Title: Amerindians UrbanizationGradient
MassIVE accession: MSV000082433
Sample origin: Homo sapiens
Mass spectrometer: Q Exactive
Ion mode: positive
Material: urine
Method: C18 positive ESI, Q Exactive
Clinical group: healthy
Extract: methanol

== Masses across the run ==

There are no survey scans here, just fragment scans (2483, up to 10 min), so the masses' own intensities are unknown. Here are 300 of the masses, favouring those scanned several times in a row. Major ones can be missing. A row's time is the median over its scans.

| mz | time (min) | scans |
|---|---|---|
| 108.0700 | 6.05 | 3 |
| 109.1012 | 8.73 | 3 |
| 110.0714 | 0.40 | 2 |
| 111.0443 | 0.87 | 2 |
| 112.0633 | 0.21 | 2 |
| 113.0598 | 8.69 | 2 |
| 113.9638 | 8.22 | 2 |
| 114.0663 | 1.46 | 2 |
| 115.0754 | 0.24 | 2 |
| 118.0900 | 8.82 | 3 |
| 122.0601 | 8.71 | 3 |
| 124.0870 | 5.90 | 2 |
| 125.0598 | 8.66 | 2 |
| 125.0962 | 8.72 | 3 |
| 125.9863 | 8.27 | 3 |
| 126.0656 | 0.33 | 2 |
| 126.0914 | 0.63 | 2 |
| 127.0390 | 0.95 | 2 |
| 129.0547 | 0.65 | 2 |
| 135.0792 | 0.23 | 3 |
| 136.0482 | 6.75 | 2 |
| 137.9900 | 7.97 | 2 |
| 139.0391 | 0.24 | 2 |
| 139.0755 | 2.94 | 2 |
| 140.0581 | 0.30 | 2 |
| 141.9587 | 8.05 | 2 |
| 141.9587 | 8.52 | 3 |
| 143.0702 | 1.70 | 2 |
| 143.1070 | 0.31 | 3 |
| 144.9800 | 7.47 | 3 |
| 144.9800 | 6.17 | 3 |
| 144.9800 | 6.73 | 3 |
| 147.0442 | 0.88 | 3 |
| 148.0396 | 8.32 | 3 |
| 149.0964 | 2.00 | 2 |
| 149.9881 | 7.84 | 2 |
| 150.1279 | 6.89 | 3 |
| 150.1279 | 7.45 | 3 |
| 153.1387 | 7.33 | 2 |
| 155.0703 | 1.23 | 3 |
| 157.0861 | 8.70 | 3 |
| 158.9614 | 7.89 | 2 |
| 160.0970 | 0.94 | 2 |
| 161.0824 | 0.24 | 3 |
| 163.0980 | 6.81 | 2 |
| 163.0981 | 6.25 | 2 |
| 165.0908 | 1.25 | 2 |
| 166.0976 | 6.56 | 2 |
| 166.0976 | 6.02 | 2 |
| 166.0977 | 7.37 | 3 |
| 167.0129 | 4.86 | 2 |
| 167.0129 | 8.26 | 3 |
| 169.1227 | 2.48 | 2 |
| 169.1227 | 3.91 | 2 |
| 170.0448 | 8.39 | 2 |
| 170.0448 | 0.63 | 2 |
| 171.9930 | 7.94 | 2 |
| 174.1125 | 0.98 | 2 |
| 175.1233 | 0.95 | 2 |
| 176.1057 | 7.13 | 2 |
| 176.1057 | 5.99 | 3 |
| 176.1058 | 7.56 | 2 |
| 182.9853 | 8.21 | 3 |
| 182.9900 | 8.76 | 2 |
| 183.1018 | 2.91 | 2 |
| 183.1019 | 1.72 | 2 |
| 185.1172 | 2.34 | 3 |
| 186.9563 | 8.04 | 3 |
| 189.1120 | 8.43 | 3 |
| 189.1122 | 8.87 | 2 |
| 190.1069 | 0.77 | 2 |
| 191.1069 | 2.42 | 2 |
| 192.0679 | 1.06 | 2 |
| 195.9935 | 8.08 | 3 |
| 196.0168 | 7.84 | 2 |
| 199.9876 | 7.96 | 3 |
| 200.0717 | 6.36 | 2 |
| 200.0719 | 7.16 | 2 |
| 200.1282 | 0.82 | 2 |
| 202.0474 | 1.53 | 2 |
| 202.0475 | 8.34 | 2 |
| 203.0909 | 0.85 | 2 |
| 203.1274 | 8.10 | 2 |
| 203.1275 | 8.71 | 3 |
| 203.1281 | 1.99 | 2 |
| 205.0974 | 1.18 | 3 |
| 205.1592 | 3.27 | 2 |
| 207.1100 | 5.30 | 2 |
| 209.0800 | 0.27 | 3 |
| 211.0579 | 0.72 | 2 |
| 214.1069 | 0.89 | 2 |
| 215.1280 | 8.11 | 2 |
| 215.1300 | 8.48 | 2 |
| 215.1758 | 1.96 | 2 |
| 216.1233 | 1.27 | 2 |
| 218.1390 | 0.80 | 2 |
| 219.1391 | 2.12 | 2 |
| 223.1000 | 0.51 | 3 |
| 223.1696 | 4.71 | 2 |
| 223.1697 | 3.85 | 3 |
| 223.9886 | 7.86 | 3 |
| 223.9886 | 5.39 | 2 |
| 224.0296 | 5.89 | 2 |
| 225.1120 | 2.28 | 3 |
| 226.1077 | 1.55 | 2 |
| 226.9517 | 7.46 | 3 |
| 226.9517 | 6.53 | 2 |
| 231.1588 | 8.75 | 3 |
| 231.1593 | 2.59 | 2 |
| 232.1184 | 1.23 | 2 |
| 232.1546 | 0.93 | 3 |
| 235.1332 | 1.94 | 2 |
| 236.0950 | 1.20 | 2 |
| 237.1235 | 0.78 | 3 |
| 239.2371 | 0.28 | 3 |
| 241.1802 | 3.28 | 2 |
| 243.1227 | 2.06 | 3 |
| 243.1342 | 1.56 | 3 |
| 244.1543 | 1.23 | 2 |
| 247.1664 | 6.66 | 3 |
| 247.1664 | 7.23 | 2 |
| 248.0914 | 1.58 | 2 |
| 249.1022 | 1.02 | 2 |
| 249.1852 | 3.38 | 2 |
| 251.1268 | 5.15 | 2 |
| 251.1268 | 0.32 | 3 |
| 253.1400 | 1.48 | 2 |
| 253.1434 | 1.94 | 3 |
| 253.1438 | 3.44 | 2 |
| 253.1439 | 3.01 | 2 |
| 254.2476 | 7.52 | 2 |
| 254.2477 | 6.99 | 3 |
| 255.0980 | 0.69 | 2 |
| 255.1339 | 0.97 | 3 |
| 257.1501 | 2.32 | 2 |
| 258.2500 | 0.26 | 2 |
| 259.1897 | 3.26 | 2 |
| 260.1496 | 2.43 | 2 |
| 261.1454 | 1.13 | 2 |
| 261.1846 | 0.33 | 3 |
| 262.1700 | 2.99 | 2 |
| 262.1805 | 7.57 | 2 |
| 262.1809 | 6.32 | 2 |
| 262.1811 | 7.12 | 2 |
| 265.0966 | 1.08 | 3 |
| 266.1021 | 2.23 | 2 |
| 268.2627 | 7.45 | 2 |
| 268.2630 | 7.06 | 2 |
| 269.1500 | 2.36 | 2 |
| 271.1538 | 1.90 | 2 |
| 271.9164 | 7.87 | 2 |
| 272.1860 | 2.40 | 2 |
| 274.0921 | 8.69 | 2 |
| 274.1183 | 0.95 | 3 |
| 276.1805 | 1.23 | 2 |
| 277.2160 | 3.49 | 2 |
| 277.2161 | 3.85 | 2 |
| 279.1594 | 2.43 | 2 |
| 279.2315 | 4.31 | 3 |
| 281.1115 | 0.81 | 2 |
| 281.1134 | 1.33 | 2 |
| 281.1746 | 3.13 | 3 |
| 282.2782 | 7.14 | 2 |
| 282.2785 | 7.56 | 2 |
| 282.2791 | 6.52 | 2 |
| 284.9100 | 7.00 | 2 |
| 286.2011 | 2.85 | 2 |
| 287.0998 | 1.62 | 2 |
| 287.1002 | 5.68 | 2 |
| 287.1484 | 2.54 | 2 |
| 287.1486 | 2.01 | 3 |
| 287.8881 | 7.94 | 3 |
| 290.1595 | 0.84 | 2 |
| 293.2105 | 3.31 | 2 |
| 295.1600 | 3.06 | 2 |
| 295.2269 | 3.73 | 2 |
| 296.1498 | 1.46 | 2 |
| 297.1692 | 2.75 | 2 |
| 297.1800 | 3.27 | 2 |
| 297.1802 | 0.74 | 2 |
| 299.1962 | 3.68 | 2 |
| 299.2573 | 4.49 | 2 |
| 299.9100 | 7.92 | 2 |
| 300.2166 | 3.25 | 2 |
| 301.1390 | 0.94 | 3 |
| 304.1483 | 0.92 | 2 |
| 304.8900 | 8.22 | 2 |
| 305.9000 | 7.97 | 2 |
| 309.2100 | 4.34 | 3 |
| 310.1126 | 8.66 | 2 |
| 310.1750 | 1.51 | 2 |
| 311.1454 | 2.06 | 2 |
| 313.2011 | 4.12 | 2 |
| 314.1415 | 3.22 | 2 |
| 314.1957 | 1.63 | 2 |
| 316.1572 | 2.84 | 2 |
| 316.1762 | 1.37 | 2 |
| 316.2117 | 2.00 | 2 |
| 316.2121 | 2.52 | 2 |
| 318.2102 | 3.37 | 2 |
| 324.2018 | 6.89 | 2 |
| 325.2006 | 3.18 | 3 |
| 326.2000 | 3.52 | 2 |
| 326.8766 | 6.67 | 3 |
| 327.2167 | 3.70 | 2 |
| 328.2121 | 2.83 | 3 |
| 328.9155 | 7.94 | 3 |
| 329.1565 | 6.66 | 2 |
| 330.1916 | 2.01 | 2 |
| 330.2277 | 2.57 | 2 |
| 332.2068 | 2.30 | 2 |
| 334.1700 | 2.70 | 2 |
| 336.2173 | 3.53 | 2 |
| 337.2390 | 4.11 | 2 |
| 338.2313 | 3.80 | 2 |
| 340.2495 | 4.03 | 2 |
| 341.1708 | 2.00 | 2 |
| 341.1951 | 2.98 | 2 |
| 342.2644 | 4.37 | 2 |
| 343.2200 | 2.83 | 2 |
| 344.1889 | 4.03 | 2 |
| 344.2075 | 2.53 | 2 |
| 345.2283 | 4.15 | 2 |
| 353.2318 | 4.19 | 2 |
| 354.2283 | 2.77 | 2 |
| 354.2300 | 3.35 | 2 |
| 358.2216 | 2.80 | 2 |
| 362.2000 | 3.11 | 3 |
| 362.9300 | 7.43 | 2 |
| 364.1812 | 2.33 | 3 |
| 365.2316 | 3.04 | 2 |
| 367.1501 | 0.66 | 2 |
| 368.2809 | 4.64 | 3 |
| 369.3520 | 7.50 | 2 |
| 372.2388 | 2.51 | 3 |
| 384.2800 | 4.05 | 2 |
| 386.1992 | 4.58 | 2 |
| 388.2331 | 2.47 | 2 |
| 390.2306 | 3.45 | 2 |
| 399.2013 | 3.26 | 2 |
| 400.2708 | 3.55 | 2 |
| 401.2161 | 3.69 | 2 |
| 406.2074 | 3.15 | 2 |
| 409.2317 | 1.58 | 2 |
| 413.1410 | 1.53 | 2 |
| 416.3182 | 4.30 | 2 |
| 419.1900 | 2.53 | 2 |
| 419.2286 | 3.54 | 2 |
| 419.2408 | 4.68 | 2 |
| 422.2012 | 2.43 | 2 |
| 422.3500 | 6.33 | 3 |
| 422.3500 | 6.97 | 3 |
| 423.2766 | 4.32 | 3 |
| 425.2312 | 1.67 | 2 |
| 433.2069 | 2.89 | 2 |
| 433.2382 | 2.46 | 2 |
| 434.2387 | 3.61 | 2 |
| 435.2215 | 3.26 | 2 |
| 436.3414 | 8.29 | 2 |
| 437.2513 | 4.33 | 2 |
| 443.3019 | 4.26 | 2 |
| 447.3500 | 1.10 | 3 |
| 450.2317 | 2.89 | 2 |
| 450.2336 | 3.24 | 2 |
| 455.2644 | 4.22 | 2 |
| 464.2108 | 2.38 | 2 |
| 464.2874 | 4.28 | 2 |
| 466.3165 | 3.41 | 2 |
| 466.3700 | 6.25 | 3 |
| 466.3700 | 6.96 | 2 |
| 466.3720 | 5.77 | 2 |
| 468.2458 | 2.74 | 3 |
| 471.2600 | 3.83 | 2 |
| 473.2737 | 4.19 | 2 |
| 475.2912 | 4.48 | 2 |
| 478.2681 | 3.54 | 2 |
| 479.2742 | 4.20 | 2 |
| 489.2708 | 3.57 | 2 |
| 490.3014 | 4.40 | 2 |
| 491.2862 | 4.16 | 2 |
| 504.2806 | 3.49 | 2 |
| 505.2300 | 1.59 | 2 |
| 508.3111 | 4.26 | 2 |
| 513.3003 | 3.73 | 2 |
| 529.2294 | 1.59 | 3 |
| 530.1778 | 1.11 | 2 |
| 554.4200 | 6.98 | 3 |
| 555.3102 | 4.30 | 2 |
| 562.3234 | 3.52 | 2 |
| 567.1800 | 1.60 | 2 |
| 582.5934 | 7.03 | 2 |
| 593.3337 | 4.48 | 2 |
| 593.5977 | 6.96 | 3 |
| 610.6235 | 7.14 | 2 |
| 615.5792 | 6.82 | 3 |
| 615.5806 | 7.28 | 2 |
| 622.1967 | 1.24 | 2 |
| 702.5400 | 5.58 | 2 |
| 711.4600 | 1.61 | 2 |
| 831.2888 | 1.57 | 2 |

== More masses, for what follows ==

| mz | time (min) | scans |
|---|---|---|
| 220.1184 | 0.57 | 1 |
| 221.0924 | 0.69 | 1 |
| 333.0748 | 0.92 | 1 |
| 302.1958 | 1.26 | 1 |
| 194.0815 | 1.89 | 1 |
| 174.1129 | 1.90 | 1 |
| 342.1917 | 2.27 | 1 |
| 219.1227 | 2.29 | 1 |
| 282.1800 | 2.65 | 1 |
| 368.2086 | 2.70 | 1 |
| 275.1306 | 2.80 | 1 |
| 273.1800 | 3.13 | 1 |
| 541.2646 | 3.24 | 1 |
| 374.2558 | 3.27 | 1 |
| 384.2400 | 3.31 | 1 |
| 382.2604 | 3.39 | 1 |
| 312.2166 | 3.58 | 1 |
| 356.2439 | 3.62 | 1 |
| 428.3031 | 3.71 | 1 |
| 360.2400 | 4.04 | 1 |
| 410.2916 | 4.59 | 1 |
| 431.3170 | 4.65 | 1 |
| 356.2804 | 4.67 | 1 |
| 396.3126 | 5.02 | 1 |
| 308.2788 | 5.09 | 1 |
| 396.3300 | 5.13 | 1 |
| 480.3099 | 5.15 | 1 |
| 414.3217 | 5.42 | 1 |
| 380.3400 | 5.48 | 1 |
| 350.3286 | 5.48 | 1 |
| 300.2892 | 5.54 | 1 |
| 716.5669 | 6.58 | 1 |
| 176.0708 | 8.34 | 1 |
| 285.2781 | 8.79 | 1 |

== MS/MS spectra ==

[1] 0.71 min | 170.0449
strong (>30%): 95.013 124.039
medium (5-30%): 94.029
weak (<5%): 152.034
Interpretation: Neutral losses: CH2O2 to 124.039, C2H5NO2 to 95.013. Peaks explained: 152.034 C7H6NO3+, 124.039 C6H6NO2+, 95.013 C5H3O2+, 94.029 C5H4NO+. Likely N-(2-furoyl)glycine, O=C(O)CNC(=O)c1ccco1 (C7H7NO4, [M+H]+). Class: Carboxylic acids and derivatives.
Candidates for C7H7NO4 [M+H]+, with the chance of each: N-(2-furoyl)glycine, O=C(O)CNC(=O)c1ccco1 0.81; something else 0.19

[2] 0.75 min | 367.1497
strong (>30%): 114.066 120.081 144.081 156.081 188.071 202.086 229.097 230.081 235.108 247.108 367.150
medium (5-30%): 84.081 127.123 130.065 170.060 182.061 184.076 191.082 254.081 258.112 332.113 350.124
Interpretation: Neutral losses: NH3 to 350.124, H2O + NH3 to 332.113, C5H8O4 to 235.108. Assigned product ions: 247.108 C13H15N2O3+, 230.081 C13H12NO3+, 229.097 C13H13N2O2+, 144.081 C10H10N+. [M+H]+ of C17H22N2O7; probably 1-beta-D-Glucopyranosyl-L-tryptophan, NC(Cc1cn(C2OC(CO)C(O)C(O)C2O)c2ccccc12)C(=O)O or a near isomer.

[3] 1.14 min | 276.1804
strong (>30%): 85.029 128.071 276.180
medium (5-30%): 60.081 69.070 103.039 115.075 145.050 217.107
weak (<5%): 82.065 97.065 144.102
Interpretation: CAR 6:0;O, C13H25NO5, [M+H]+; acylcarnitine by its class-specific fragments.

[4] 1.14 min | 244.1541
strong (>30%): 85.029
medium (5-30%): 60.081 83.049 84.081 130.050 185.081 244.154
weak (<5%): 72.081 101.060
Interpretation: CAR 5:1, C12H21NO4, [M+H]+; acylcarnitine by its class-specific fragments.

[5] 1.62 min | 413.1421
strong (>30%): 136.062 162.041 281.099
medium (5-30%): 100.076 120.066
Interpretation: C15H20N6O8, seen as [M+H]+. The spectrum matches N6-Threonylcarbamoyladenosine, CC(O)C(NC(=O)Nc1ncnc2c1ncn2C1OC(CO)C(O)C1O)C(=O)O (MSI level 2). Class: Nucleosides, nucleotides, and analogues > Purine nucleosides.

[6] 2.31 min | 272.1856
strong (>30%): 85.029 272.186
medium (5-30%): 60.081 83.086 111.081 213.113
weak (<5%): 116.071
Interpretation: Fragments are those of a acylcarnitine. Mass fits CAR 7:1, C14H25NO4, as [M+H]+.

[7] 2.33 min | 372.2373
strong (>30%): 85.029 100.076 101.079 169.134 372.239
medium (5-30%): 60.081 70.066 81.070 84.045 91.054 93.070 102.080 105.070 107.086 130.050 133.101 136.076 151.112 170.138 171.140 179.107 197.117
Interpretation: acylcarnitine; CAR 12:2;O2; C19H33NO6; [M+H]+.

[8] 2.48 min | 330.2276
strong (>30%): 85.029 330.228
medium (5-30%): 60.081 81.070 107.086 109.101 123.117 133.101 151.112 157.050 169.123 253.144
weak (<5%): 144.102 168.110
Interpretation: [M+H]+ of CAR 10:1;O, C17H31NO5 (rule-based lipid annotation).

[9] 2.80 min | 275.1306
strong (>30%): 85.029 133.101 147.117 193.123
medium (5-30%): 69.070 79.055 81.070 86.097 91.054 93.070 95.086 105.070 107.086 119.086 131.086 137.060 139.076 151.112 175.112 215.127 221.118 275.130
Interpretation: [M+H]+ of C16H19ClN2; probably chlorpheniramine, CN(C)CCC(c1ccc(Cl)cc1)c1ccccn1 or a near isomer. A better scan would help confirm this.
Candidates for C16H19ClN2 [M+H]+, with the chance of each: chlorpheniramine, CN(C)CCC(c1ccc(Cl)cc1)c1ccccn1 0.40; CN(C)CCC(c1cccc(Cl)c1)c1ccccn1 0.03; something else 0.57

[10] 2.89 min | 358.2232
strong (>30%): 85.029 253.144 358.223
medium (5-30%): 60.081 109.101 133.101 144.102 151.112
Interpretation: Assigned ions: 253.144 C14H21O4+, 85.029 C4H5O2+. Level 3: CAR 11:2;O2 | C18H31NO6 | [M+H]+. The places of the oxygens and of any double bond are not determined.

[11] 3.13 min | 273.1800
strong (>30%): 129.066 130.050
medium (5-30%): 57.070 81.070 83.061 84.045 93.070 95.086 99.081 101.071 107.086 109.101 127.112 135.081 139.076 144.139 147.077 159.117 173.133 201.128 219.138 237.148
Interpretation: Neutral losses: C5H7NO3 to 144.139. [M+H]+ of C13H24N2O4; probably N-octanoylglutamine, CCCCCCCC(=O)NC(CCC(N)=O)C(=O)O or a near isomer. Class: Carboxylic acids and derivatives. A better scan would help confirm this.
Candidates for C13H24N2O4 [M+H]+, with the chance of each: N-octanoylglutamine, CCCCCCCC(=O)NC(CCC(N)=O)C(=O)O 0.39; something else 0.61

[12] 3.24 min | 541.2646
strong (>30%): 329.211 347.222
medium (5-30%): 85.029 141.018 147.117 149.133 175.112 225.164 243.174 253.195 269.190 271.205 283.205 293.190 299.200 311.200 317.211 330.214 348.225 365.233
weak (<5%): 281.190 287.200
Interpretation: Neutral losses: C6H8O6 to 365.233. [M+H]+ of C27H40O11; a weak lead is CC12CCC(OC3OC(C(=O)O)C(O)C(O)C3O)CC1CCC1C2C(=O)CC2(C)C1CCC2(O)C(=O)CO or something close to it. Class: Steroids and steroid derivatives.
Candidates for C27H40O11 [M+H]+, with the chance of each: CC12CCC(OC3OC(C(=O)O)C(O)C(O)C3O)CC1CCC1C2C(=O)CC2(C)C1CCC2(O)C(=O)CO 0.33; CC12CCC(O)CC1CCC1C2C(=O)CC2(C)C1CCC2(O)C(=O)COC1OC(C(=O)O)C(O)C(O)C1O 0.23; something else 0.44

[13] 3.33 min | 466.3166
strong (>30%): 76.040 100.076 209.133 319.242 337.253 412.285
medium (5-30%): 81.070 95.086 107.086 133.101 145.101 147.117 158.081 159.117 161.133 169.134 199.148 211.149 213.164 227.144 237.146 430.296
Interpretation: Assigned ions: 412.285 C26H38NO3+, 337.253 C24H33O+, 319.242 C24H31+. Putatively glycocholic acid (C26H43NO6, [M+H]+): CC(CCC(=O)NCC(=O)O)C1CCC2C3C(O)CC4CC(O)CCC4(C)C3CC(O)C12C

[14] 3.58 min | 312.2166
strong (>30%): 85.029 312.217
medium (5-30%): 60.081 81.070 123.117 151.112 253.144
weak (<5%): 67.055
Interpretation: Level 3: CAR 10:2 | C17H29NO4 | [M+H]+.

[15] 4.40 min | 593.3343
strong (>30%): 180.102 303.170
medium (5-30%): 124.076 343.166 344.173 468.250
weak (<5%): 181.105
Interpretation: Likely Urobilinogen, CCC1=C(C)C(Cc2[nH]c(Cc3[nH]c(CC4NC(=O)C(C)=C4CC)c(C)c3CCC(=O)O)c(CCC(=O)O)c2C)NC1=O (C33H44N4O6, [M+H]+). Class: Tetrapyrroles and derivatives.
Candidates for C33H44N4O6 [M+H]+, with the chance of each: Urobilinogen, CCC1=C(C)C(Cc2[nH]c(Cc3[nH]c(CC4NC(=O)C(C)=C4CC)c(C)c3CCC(=O)O)c(CCC(=O)O)c2C)NC1=O 0.70; CCC1=C(C)C(Cc2[nH]c(Cc3[nH]c(CC4NC(=O)C(CC)=C4C)c(C)c3CCC(=O)O)c(CCC(=O)O)c2C)NC1=O 0.06; something else 0.24

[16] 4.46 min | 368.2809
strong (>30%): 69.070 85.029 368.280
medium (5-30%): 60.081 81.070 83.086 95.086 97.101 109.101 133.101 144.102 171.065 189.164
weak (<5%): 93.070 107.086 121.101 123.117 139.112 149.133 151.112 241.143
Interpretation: Level 3: CAR 14:2 | C21H37NO4 | [M+H]+.

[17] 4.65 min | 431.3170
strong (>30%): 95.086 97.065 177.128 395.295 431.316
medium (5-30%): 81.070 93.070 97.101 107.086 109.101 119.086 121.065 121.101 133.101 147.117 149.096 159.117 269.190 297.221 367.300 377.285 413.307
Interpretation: Level 3: C27H42O4 | [M+H]+ | CC(CCCC(C)C1CCC2C3C(O)CC4=CC(=O)CCC4(C)C3CCC12C)C(=O)O or isomer Alternative with the same formula: CC(CCCC(C)C1CCC2C3C(O)C=C4CC(=O)CCC4(C)C3CCC12C)C(=O)O. Class: Lipids and lipid-like molecules > Steroids and steroid derivatives.

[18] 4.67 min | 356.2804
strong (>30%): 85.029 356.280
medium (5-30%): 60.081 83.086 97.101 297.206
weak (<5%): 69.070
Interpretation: Fragments: 297.206 C17H29O4+, 85.029 C4H5O2+, 60.081 C3H10N+. acylcarnitine; CAR 13:1; C20H37NO4; [M+H]+.

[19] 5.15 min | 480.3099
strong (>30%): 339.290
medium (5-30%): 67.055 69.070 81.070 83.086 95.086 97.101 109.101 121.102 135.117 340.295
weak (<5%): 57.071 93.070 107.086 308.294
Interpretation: Level 3: LPE 18:1 | C23H46NO7P | [M+H]+.

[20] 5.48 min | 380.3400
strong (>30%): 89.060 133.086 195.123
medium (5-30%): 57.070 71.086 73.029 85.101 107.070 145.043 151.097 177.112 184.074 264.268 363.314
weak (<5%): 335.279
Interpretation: Neutral losses: NH3 to 363.314. [M+NH4]+ of C20H42O5; probably 3,6,9,12-Tetraoxatetracosan-1-ol, CCCCCCCCCCCCOCCOCCOCCOCCO or a near isomer. Class: Organooxygen compounds.

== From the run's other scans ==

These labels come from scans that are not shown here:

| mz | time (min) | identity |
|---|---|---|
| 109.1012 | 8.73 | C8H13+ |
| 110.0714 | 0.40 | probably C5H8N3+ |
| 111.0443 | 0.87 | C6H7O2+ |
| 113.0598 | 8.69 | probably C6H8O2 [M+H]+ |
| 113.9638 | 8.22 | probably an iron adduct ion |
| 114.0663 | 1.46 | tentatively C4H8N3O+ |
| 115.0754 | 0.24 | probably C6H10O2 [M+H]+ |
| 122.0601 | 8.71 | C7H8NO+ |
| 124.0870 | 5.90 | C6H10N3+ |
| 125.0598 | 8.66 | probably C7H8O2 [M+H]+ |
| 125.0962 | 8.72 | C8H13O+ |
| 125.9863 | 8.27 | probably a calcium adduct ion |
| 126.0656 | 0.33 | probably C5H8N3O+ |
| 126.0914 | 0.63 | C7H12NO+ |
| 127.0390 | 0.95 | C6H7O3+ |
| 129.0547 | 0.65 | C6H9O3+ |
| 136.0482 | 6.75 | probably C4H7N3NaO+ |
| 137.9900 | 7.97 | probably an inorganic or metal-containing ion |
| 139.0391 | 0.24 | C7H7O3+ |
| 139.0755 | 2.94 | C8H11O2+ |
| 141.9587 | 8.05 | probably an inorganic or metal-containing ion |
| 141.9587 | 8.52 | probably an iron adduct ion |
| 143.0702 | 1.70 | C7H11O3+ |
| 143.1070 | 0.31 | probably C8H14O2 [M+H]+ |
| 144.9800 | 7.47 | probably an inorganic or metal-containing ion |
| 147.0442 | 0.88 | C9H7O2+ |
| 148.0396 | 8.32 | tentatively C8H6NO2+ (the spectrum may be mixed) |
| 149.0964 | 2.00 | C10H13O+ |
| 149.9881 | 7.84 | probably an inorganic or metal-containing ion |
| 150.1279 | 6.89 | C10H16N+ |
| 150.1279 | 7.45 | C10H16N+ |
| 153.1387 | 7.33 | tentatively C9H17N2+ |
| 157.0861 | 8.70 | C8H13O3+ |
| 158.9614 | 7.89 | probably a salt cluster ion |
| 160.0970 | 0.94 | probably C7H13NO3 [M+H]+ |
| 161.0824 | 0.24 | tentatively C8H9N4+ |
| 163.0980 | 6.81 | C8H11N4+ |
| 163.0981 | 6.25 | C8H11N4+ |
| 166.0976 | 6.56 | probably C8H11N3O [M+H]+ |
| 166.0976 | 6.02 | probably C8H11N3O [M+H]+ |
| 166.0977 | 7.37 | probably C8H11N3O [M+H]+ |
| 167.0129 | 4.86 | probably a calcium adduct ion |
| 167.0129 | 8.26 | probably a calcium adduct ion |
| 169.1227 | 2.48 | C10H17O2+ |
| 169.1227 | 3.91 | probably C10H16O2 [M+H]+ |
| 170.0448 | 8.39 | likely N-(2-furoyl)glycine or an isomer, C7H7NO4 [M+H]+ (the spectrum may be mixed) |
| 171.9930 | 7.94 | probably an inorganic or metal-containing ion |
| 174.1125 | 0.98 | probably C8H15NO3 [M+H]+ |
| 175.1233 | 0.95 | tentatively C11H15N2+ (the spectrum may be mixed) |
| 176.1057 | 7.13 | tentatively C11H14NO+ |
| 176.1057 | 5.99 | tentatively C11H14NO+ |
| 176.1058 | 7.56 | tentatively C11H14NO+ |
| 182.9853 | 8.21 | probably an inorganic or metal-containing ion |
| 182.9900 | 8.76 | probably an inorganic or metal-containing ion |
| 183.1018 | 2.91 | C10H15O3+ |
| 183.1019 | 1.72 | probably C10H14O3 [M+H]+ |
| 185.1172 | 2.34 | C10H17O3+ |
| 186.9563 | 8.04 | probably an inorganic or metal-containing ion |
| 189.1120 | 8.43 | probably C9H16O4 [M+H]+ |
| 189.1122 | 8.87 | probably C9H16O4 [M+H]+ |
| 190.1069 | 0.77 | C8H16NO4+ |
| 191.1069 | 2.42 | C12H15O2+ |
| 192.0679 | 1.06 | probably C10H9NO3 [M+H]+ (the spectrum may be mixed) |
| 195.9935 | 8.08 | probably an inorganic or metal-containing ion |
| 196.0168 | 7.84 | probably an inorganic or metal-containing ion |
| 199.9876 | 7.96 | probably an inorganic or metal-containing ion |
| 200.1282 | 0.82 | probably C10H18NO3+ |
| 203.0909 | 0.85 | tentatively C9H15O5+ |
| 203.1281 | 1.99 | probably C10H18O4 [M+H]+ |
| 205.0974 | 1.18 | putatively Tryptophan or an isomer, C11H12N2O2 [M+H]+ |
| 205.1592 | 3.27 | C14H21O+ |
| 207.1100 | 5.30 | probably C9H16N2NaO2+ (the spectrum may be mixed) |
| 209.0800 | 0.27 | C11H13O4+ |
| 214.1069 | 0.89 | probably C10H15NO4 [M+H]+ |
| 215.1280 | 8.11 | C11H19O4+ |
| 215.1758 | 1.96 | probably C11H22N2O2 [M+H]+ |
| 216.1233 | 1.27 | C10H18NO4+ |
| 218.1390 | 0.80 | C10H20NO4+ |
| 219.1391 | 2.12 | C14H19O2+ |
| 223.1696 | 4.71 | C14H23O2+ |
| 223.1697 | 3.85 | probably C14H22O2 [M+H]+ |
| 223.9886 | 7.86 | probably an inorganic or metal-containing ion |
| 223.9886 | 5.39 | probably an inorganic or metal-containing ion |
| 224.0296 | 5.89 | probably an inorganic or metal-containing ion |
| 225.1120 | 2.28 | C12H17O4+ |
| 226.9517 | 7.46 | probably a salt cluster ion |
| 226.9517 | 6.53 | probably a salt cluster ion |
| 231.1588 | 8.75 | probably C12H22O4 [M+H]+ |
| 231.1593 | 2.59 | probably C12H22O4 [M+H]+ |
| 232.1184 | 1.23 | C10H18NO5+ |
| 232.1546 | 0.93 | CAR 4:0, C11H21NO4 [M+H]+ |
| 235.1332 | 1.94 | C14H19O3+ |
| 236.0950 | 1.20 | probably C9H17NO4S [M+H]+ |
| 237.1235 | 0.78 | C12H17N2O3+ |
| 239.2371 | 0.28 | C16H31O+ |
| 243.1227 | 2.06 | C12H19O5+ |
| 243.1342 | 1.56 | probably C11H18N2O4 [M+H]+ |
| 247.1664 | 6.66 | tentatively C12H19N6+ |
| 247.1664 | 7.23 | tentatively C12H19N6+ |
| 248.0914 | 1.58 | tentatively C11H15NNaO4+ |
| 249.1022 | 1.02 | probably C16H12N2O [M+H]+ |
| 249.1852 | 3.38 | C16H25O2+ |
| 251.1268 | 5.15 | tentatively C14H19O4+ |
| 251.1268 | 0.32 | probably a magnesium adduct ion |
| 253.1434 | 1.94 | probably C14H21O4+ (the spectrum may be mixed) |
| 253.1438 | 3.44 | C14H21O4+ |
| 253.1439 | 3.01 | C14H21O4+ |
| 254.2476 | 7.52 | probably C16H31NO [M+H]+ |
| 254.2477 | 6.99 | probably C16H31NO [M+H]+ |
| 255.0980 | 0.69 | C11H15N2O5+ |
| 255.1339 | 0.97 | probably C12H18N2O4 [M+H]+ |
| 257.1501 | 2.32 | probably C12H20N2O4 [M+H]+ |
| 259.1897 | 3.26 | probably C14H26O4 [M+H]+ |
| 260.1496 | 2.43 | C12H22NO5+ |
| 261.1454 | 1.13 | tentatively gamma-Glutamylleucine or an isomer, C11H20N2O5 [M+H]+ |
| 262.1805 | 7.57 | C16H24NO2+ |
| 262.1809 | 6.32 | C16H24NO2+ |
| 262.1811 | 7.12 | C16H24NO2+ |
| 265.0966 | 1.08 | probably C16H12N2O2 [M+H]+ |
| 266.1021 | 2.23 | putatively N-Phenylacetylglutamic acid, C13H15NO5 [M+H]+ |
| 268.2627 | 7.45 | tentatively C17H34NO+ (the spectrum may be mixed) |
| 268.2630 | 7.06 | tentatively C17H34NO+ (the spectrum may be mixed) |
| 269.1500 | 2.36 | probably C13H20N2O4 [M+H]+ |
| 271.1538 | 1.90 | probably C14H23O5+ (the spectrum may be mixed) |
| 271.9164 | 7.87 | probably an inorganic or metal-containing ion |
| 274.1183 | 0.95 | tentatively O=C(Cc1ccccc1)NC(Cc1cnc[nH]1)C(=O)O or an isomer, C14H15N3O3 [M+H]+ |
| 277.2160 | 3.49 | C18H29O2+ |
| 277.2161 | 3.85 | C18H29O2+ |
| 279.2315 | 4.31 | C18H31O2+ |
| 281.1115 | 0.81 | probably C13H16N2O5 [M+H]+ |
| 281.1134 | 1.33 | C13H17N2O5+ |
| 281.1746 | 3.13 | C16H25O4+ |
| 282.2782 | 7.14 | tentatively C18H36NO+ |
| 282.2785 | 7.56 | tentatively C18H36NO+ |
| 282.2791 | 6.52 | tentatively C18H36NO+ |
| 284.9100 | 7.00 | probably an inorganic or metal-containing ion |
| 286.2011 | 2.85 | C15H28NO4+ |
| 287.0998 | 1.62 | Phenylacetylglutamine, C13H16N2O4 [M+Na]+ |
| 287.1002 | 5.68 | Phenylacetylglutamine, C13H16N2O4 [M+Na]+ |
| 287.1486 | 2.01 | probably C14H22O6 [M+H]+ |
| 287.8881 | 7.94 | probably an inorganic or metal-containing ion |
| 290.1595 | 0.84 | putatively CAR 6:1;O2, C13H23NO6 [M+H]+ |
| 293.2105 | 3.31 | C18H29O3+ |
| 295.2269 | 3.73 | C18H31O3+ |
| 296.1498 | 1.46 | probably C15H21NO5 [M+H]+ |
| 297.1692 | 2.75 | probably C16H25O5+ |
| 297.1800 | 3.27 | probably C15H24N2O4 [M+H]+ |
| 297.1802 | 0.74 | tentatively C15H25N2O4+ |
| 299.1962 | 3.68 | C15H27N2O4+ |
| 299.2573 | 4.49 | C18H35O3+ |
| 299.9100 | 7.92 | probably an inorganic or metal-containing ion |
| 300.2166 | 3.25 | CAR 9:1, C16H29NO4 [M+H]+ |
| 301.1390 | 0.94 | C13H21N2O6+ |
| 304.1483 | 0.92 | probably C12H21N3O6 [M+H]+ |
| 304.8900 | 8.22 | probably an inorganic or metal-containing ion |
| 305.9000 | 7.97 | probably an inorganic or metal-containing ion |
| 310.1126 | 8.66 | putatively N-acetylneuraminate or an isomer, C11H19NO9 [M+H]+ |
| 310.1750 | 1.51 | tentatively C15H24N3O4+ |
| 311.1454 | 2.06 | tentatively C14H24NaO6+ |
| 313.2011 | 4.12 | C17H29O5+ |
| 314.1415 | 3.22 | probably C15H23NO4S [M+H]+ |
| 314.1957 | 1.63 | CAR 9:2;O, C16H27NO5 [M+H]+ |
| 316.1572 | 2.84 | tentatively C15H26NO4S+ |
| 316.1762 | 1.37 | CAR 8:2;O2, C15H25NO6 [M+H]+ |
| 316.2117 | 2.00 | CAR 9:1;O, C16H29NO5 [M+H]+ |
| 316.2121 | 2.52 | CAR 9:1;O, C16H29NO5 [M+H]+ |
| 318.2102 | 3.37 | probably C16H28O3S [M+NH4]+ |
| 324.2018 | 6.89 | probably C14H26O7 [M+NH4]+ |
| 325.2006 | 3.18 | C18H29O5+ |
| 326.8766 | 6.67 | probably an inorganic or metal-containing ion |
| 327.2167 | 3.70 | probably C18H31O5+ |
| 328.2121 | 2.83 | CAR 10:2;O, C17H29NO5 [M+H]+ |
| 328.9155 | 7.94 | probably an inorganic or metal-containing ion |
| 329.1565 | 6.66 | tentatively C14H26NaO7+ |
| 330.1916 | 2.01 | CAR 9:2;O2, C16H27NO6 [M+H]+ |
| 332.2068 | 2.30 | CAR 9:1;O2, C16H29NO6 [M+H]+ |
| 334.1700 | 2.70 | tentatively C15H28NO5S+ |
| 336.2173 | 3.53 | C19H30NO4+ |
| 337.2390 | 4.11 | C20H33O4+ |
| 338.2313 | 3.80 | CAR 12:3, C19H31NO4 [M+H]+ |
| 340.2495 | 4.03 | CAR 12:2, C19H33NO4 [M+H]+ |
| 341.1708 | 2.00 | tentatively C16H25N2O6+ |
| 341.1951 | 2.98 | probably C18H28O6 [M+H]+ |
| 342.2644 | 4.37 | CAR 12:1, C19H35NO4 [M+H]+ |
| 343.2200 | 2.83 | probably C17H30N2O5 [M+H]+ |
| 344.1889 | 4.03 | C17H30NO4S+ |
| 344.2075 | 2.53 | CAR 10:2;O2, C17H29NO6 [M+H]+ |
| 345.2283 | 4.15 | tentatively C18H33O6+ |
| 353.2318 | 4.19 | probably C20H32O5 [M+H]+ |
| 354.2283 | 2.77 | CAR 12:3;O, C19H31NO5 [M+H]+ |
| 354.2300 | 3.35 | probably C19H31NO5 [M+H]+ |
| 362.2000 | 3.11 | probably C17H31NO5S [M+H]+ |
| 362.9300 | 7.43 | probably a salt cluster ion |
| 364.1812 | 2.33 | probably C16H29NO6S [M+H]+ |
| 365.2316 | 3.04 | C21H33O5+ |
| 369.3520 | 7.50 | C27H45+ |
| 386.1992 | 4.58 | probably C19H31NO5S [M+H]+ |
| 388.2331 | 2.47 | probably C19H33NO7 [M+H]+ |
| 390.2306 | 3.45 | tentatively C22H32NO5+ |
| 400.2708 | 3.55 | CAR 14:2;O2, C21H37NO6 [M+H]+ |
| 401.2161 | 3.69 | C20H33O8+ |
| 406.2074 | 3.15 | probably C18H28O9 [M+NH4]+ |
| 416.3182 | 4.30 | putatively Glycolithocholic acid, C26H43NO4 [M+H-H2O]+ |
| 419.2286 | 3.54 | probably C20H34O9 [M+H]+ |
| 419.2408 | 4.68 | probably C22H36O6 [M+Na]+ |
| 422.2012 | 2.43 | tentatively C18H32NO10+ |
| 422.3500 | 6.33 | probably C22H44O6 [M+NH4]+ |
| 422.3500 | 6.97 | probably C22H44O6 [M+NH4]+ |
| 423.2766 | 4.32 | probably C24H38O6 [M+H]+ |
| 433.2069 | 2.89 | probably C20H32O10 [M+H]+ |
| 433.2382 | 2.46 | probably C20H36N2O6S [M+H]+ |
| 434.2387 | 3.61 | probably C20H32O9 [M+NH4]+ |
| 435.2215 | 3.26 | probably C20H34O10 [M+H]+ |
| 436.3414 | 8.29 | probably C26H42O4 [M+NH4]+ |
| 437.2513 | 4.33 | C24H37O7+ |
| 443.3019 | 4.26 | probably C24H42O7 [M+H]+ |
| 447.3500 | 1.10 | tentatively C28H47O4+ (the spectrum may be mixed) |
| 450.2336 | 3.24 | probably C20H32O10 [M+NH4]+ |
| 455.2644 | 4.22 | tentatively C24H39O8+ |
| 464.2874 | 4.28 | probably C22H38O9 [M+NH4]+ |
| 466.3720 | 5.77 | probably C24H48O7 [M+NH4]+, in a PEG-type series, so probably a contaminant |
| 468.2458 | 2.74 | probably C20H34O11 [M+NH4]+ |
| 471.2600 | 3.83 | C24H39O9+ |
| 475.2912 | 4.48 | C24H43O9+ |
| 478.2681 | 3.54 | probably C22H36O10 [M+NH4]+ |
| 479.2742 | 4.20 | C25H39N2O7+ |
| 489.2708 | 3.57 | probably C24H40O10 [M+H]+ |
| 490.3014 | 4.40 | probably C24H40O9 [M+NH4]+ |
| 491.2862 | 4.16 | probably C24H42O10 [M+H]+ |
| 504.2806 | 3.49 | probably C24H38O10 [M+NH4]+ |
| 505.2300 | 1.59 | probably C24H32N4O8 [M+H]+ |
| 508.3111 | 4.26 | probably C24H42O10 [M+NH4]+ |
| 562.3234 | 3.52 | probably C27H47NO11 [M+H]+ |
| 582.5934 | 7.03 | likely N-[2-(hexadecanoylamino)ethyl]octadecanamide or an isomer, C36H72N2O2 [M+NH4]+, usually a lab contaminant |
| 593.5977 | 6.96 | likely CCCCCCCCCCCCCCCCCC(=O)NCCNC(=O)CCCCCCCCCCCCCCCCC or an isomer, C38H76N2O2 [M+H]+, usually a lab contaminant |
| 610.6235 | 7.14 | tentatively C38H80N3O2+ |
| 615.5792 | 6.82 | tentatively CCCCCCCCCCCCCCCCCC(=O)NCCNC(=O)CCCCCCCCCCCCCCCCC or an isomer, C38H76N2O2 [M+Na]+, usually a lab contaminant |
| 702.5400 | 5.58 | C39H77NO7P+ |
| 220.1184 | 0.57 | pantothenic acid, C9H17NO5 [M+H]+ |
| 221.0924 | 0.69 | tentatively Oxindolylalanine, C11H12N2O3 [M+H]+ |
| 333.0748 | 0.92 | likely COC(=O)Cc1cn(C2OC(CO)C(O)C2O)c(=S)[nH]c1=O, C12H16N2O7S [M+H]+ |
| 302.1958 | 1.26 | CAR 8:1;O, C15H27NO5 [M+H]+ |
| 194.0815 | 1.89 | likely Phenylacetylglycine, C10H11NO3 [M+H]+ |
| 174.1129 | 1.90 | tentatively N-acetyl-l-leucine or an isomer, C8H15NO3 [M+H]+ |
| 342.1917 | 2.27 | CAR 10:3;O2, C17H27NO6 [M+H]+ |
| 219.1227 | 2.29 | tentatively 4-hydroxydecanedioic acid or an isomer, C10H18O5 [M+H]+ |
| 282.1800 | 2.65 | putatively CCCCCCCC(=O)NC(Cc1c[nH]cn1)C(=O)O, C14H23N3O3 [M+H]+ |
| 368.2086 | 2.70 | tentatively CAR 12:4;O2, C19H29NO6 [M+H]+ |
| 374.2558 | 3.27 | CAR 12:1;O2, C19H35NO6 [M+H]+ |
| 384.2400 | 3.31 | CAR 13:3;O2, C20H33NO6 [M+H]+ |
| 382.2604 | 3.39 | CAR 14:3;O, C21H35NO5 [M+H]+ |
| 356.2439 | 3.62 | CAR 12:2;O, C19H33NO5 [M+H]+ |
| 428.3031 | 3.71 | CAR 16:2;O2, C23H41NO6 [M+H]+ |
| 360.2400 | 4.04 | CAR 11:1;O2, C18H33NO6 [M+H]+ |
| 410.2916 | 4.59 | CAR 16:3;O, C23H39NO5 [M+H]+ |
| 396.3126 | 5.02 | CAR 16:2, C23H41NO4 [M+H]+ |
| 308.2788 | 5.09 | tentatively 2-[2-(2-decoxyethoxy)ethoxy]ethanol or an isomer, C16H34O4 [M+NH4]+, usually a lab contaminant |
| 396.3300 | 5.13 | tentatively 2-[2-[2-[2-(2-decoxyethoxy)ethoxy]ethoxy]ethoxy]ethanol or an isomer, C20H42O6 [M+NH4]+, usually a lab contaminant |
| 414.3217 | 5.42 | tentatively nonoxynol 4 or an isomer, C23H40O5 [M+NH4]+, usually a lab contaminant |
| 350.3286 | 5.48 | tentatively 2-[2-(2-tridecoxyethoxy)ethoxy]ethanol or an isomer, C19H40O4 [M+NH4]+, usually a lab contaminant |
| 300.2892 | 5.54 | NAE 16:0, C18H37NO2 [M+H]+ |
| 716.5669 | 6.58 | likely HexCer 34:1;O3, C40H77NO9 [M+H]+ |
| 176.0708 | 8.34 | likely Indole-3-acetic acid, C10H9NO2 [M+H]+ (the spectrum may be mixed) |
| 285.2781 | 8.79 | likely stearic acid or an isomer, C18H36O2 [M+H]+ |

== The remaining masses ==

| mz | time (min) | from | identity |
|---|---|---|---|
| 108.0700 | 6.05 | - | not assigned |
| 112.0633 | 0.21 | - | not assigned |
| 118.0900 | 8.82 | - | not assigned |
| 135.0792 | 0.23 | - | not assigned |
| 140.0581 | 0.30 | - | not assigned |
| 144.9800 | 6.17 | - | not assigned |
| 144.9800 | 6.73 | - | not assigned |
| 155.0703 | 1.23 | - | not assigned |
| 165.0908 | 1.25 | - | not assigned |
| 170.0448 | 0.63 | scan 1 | likely N-(2-furoyl)glycine, C7H7NO4 [M+H]+ |
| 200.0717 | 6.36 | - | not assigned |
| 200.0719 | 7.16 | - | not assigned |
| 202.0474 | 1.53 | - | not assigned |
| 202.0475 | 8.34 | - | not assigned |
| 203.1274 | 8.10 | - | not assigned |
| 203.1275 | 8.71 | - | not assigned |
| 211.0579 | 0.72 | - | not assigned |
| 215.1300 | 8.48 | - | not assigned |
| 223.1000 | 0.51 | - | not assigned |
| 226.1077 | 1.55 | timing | probably [M+H-NH3]+ of the molecule that gives 243.1342 (C11H18N2O4) |
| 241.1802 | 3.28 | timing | probably [M+H-H2O]+ of the molecule that gives 259.1897 (C14H26O4) |
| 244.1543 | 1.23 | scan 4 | CAR 5:1, C12H21NO4 [M+H]+ |
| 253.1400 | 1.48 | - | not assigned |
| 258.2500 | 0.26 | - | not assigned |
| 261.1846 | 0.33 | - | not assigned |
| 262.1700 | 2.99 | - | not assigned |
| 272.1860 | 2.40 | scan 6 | CAR 7:1, C14H25NO4 [M+H]+ |
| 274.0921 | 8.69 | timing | probably [M+H-2H2O]+ of the molecule that gives 310.1126 (putatively N-acetylneuraminate or an isomer) |
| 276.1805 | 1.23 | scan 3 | CAR 6:0;O, C13H25NO5 [M+H]+ |
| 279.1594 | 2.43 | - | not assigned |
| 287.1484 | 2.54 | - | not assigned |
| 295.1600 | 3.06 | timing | probably [M+Na]+ of the molecule that gives 273.1800 (likely N-octanoylglutamine or an isomer) |
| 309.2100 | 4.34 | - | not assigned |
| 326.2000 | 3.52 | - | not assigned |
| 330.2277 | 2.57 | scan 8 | CAR 10:1;O, C17H31NO5 [M+H]+ |
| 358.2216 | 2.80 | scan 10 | CAR 11:2;O2, C18H31NO6 [M+H]+ |
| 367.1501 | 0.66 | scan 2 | likely 1-beta-D-Glucopyranosyl-L-tryptophan or an isomer, C17H22N2O7 [M+H]+ |
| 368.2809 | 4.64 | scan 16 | CAR 14:2, C21H37NO4 [M+H]+ |
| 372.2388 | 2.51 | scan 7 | CAR 12:2;O2, C19H33NO6 [M+H]+ |
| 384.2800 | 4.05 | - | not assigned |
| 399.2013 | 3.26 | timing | probably [M+H-2H2O]+ of the molecule that gives 435.2215 (C20H34O10) |
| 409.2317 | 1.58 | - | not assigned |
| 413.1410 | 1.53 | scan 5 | putatively N6-Threonylcarbamoyladenosine, C15H20N6O8 [M+H]+ |
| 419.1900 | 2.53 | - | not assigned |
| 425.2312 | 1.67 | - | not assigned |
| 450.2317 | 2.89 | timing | probably [M+NH4]+ of the molecule that gives 433.2069 (C20H32O10) |
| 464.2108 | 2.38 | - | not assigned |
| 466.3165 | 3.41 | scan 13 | putatively glycocholic acid, C26H43NO6 [M+H]+ |
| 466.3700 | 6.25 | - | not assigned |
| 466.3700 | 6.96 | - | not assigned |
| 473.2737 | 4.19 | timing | probably [M+H-H2O]+ of the molecule that gives 508.3111 (C24H42O10) |
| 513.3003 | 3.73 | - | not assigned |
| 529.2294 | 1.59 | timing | probably [2M+H]+ of the molecule that gives 287.0998 (Phenylacetylglutamine) |
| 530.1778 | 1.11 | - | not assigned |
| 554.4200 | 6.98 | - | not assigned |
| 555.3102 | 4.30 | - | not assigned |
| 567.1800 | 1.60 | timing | probably [2M+K]+ of the molecule that gives 287.0998 (Phenylacetylglutamine) |
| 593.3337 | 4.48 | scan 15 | likely Urobilinogen, C33H44N4O6 [M+H]+ |
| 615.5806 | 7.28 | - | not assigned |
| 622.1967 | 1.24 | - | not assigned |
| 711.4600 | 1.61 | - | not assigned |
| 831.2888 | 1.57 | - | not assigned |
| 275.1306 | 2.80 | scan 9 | likely chlorpheniramine or an isomer, C16H19ClN2 [M+H]+ |
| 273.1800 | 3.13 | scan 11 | likely N-octanoylglutamine or an isomer, C13H24N2O4 [M+H]+ |
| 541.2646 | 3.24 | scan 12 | tentatively CC12CCC(OC3OC(C(=O)O)C(O)C(O)C3O)CC1CCC1C2C(=O)CC2(C)C1CCC2(O)C(=O)CO or an isomer, C27H40O11 [M+H]+ |
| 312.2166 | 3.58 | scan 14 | CAR 10:2, C17H29NO4 [M+H]+ |
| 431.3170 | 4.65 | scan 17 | tentatively CC(CCCC(C)C1CCC2C3C(O)CC4=CC(=O)CCC4(C)C3CCC12C)C(=O)O or an isomer, C27H42O4 [M+H]+ |
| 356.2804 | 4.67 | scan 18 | CAR 13:1, C20H37NO4 [M+H]+ |
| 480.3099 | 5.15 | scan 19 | LPE 18:1, C23H46NO7P [M+H]+ |
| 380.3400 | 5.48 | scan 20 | likely 3,6,9,12-Tetraoxatetracosan-1-ol or an isomer, C20H42O5 [M+NH4]+, usually a lab contaminant |

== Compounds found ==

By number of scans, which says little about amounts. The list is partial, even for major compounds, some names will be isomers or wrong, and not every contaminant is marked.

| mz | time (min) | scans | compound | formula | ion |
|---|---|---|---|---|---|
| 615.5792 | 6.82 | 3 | tentatively CCCCCCCCCCCCCCCCCC(=O)NCCNC(=O)CCCCCCCCCCCCCCCCC or an isomer, usually a lab contaminant | C38H76N2O2 | [M+Na]+ |
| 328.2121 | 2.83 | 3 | CAR 10:2;O | C17H29NO5 | [M+H]+ |
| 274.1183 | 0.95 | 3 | tentatively O=C(Cc1ccccc1)NC(Cc1cnc[nH]1)C(=O)O or an isomer | C14H15N3O3 | [M+H]+ |
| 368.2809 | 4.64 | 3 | CAR 14:2 | C21H37NO4 | [M+H]+ |
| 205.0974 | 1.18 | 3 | putatively Tryptophan or an isomer | C11H12N2O2 | [M+H]+ |
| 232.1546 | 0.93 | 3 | CAR 4:0 | C11H21NO4 | [M+H]+ |
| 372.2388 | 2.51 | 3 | CAR 12:2;O2 | C19H33NO6 | [M+H]+ |
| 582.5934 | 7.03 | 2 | likely N-[2-(hexadecanoylamino)ethyl]octadecanamide or an isomer, usually a lab contaminant | C36H72N2O2 | [M+NH4]+ |
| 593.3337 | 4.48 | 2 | likely Urobilinogen | C33H44N4O6 | [M+H]+ |
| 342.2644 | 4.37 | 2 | CAR 12:1 | C19H35NO4 | [M+H]+ |
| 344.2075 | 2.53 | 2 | CAR 10:2;O2 | C17H29NO6 | [M+H]+ |
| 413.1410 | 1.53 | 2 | putatively N6-Threonylcarbamoyladenosine | C15H20N6O8 | [M+H]+ |
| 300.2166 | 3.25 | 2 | CAR 9:1 | C16H29NO4 | [M+H]+ |
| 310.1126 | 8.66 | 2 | putatively N-acetylneuraminate or an isomer | C11H19NO9 | [M+H]+ |
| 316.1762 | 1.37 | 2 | CAR 8:2;O2 | C15H25NO6 | [M+H]+ |
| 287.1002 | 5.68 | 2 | Phenylacetylglutamine | C13H16N2O4 | [M+Na]+ |
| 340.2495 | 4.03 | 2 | CAR 12:2 | C19H33NO4 | [M+H]+ |
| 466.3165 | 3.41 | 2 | putatively glycocholic acid | C26H43NO6 | [M+H]+ |
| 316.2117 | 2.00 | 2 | CAR 9:1;O | C16H29NO5 | [M+H]+ |
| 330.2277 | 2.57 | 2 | CAR 10:1;O | C17H31NO5 | [M+H]+ |
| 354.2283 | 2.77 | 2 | CAR 12:3;O | C19H31NO5 | [M+H]+ |
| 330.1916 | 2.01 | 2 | CAR 9:2;O2 | C16H27NO6 | [M+H]+ |
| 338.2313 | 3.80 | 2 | CAR 12:3 | C19H31NO4 | [M+H]+ |
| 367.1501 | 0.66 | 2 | likely 1-beta-D-Glucopyranosyl-L-tryptophan or an isomer | C17H22N2O7 | [M+H]+ |
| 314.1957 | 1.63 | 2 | CAR 9:2;O | C16H27NO5 | [M+H]+ |
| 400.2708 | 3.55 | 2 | CAR 14:2;O2 | C21H37NO6 | [M+H]+ |
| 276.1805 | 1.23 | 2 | CAR 6:0;O | C13H25NO5 | [M+H]+ |
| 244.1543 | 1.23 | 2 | CAR 5:1 | C12H21NO4 | [M+H]+ |
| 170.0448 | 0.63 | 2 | likely N-(2-furoyl)glycine | C7H7NO4 | [M+H]+ |
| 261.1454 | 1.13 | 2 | tentatively gamma-Glutamylleucine or an isomer | C11H20N2O5 | [M+H]+ |
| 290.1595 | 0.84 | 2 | putatively CAR 6:1;O2 | C13H23NO6 | [M+H]+ |
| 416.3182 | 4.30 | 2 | putatively Glycolithocholic acid | C26H43NO4 | [M+H-H2O]+ |
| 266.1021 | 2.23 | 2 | putatively N-Phenylacetylglutamic acid | C13H15NO5 | [M+H]+ |
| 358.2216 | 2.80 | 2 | CAR 11:2;O2 | C18H31NO6 | [M+H]+ |
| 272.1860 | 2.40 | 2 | CAR 7:1 | C14H25NO4 | [M+H]+ |
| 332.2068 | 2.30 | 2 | CAR 9:1;O2 | C16H29NO6 | [M+H]+ |
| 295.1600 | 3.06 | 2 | likely N-octanoylglutamine or an isomer | C13H24N2O4 | probably [M+Na]+ |
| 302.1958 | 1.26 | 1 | CAR 8:1;O | C15H27NO5 | [M+H]+ |
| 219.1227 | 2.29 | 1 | tentatively 4-hydroxydecanedioic acid or an isomer | C10H18O5 | [M+H]+ |
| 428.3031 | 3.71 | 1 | CAR 16:2;O2 | C23H41NO6 | [M+H]+ |
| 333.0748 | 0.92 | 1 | likely COC(=O)Cc1cn(C2OC(CO)C(O)C2O)c(=S)[nH]c1=O | C12H16N2O7S | [M+H]+ |
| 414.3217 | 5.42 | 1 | tentatively nonoxynol 4 or an isomer, usually a lab contaminant | C23H40O5 | [M+NH4]+ |
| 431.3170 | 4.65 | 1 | tentatively CC(CCCC(C)C1CCC2C3C(O)CC4=CC(=O)CCC4(C)C3CCC12C)C(=O)O or an isomer | C27H42O4 | [M+H]+ |
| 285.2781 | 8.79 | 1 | likely stearic acid or an isomer | C18H36O2 | [M+H]+ |
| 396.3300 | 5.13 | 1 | tentatively 2-[2-[2-[2-(2-decoxyethoxy)ethoxy]ethoxy]ethoxy]ethanol or an isomer, usually a lab contaminant | C20H42O6 | [M+NH4]+ |
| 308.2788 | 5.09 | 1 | tentatively 2-[2-(2-decoxyethoxy)ethoxy]ethanol or an isomer, usually a lab contaminant | C16H34O4 | [M+NH4]+ |
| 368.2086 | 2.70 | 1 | tentatively CAR 12:4;O2 | C19H29NO6 | [M+H]+ |
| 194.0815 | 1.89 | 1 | likely Phenylacetylglycine | C10H11NO3 | [M+H]+ |
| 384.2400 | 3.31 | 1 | CAR 13:3;O2 | C20H33NO6 | [M+H]+ |
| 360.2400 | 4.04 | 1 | CAR 11:1;O2 | C18H33NO6 | [M+H]+ |
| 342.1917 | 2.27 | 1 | CAR 10:3;O2 | C17H27NO6 | [M+H]+ |
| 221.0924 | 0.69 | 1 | tentatively Oxindolylalanine | C11H12N2O3 | [M+H]+ |
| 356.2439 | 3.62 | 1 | CAR 12:2;O | C19H33NO5 | [M+H]+ |
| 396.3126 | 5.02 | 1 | CAR 16:2 | C23H41NO4 | [M+H]+ |
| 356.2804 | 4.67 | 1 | CAR 13:1 | C20H37NO4 | [M+H]+ |
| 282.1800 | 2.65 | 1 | putatively CCCCCCCC(=O)NC(Cc1c[nH]cn1)C(=O)O | C14H23N3O3 | [M+H]+ |
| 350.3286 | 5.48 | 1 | tentatively 2-[2-(2-tridecoxyethoxy)ethoxy]ethanol or an isomer, usually a lab contaminant | C19H40O4 | [M+NH4]+ |
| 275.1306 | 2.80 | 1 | likely chlorpheniramine or an isomer | C16H19ClN2 | [M+H]+ |
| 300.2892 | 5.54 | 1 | NAE 16:0 | C18H37NO2 | [M+H]+ |
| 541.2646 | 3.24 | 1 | tentatively CC12CCC(OC3OC(C(=O)O)C(O)C(O)C3O)CC1CCC1C2C(=O)CC2(C)C1CCC2(O)C(=O)CO or an isomer | C27H40O11 | [M+H]+ |
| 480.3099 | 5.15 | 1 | LPE 18:1 | C23H46NO7P | [M+H]+ |
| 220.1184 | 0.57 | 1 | pantothenic acid | C9H17NO5 | [M+H]+ |
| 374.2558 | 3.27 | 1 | CAR 12:1;O2 | C19H35NO6 | [M+H]+ |
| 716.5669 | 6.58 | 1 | likely HexCer 34:1;O3 | C40H77NO9 | [M+H]+ |
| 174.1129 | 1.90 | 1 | tentatively N-acetyl-l-leucine or an isomer | C8H15NO3 | [M+H]+ |
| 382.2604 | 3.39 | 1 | CAR 14:3;O | C21H35NO5 | [M+H]+ |
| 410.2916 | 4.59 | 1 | CAR 16:3;O | C23H39NO5 | [M+H]+ |
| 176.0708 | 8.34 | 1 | likely Indole-3-acetic acid (the spectrum may be mixed) | C10H9NO2 | [M+H]+ |
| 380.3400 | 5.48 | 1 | likely 3,6,9,12-Tetraoxatetracosan-1-ol or an isomer, usually a lab contaminant | C20H42O5 | [M+NH4]+ |
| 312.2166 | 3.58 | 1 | CAR 10:2 | C17H29NO4 | [M+H]+ |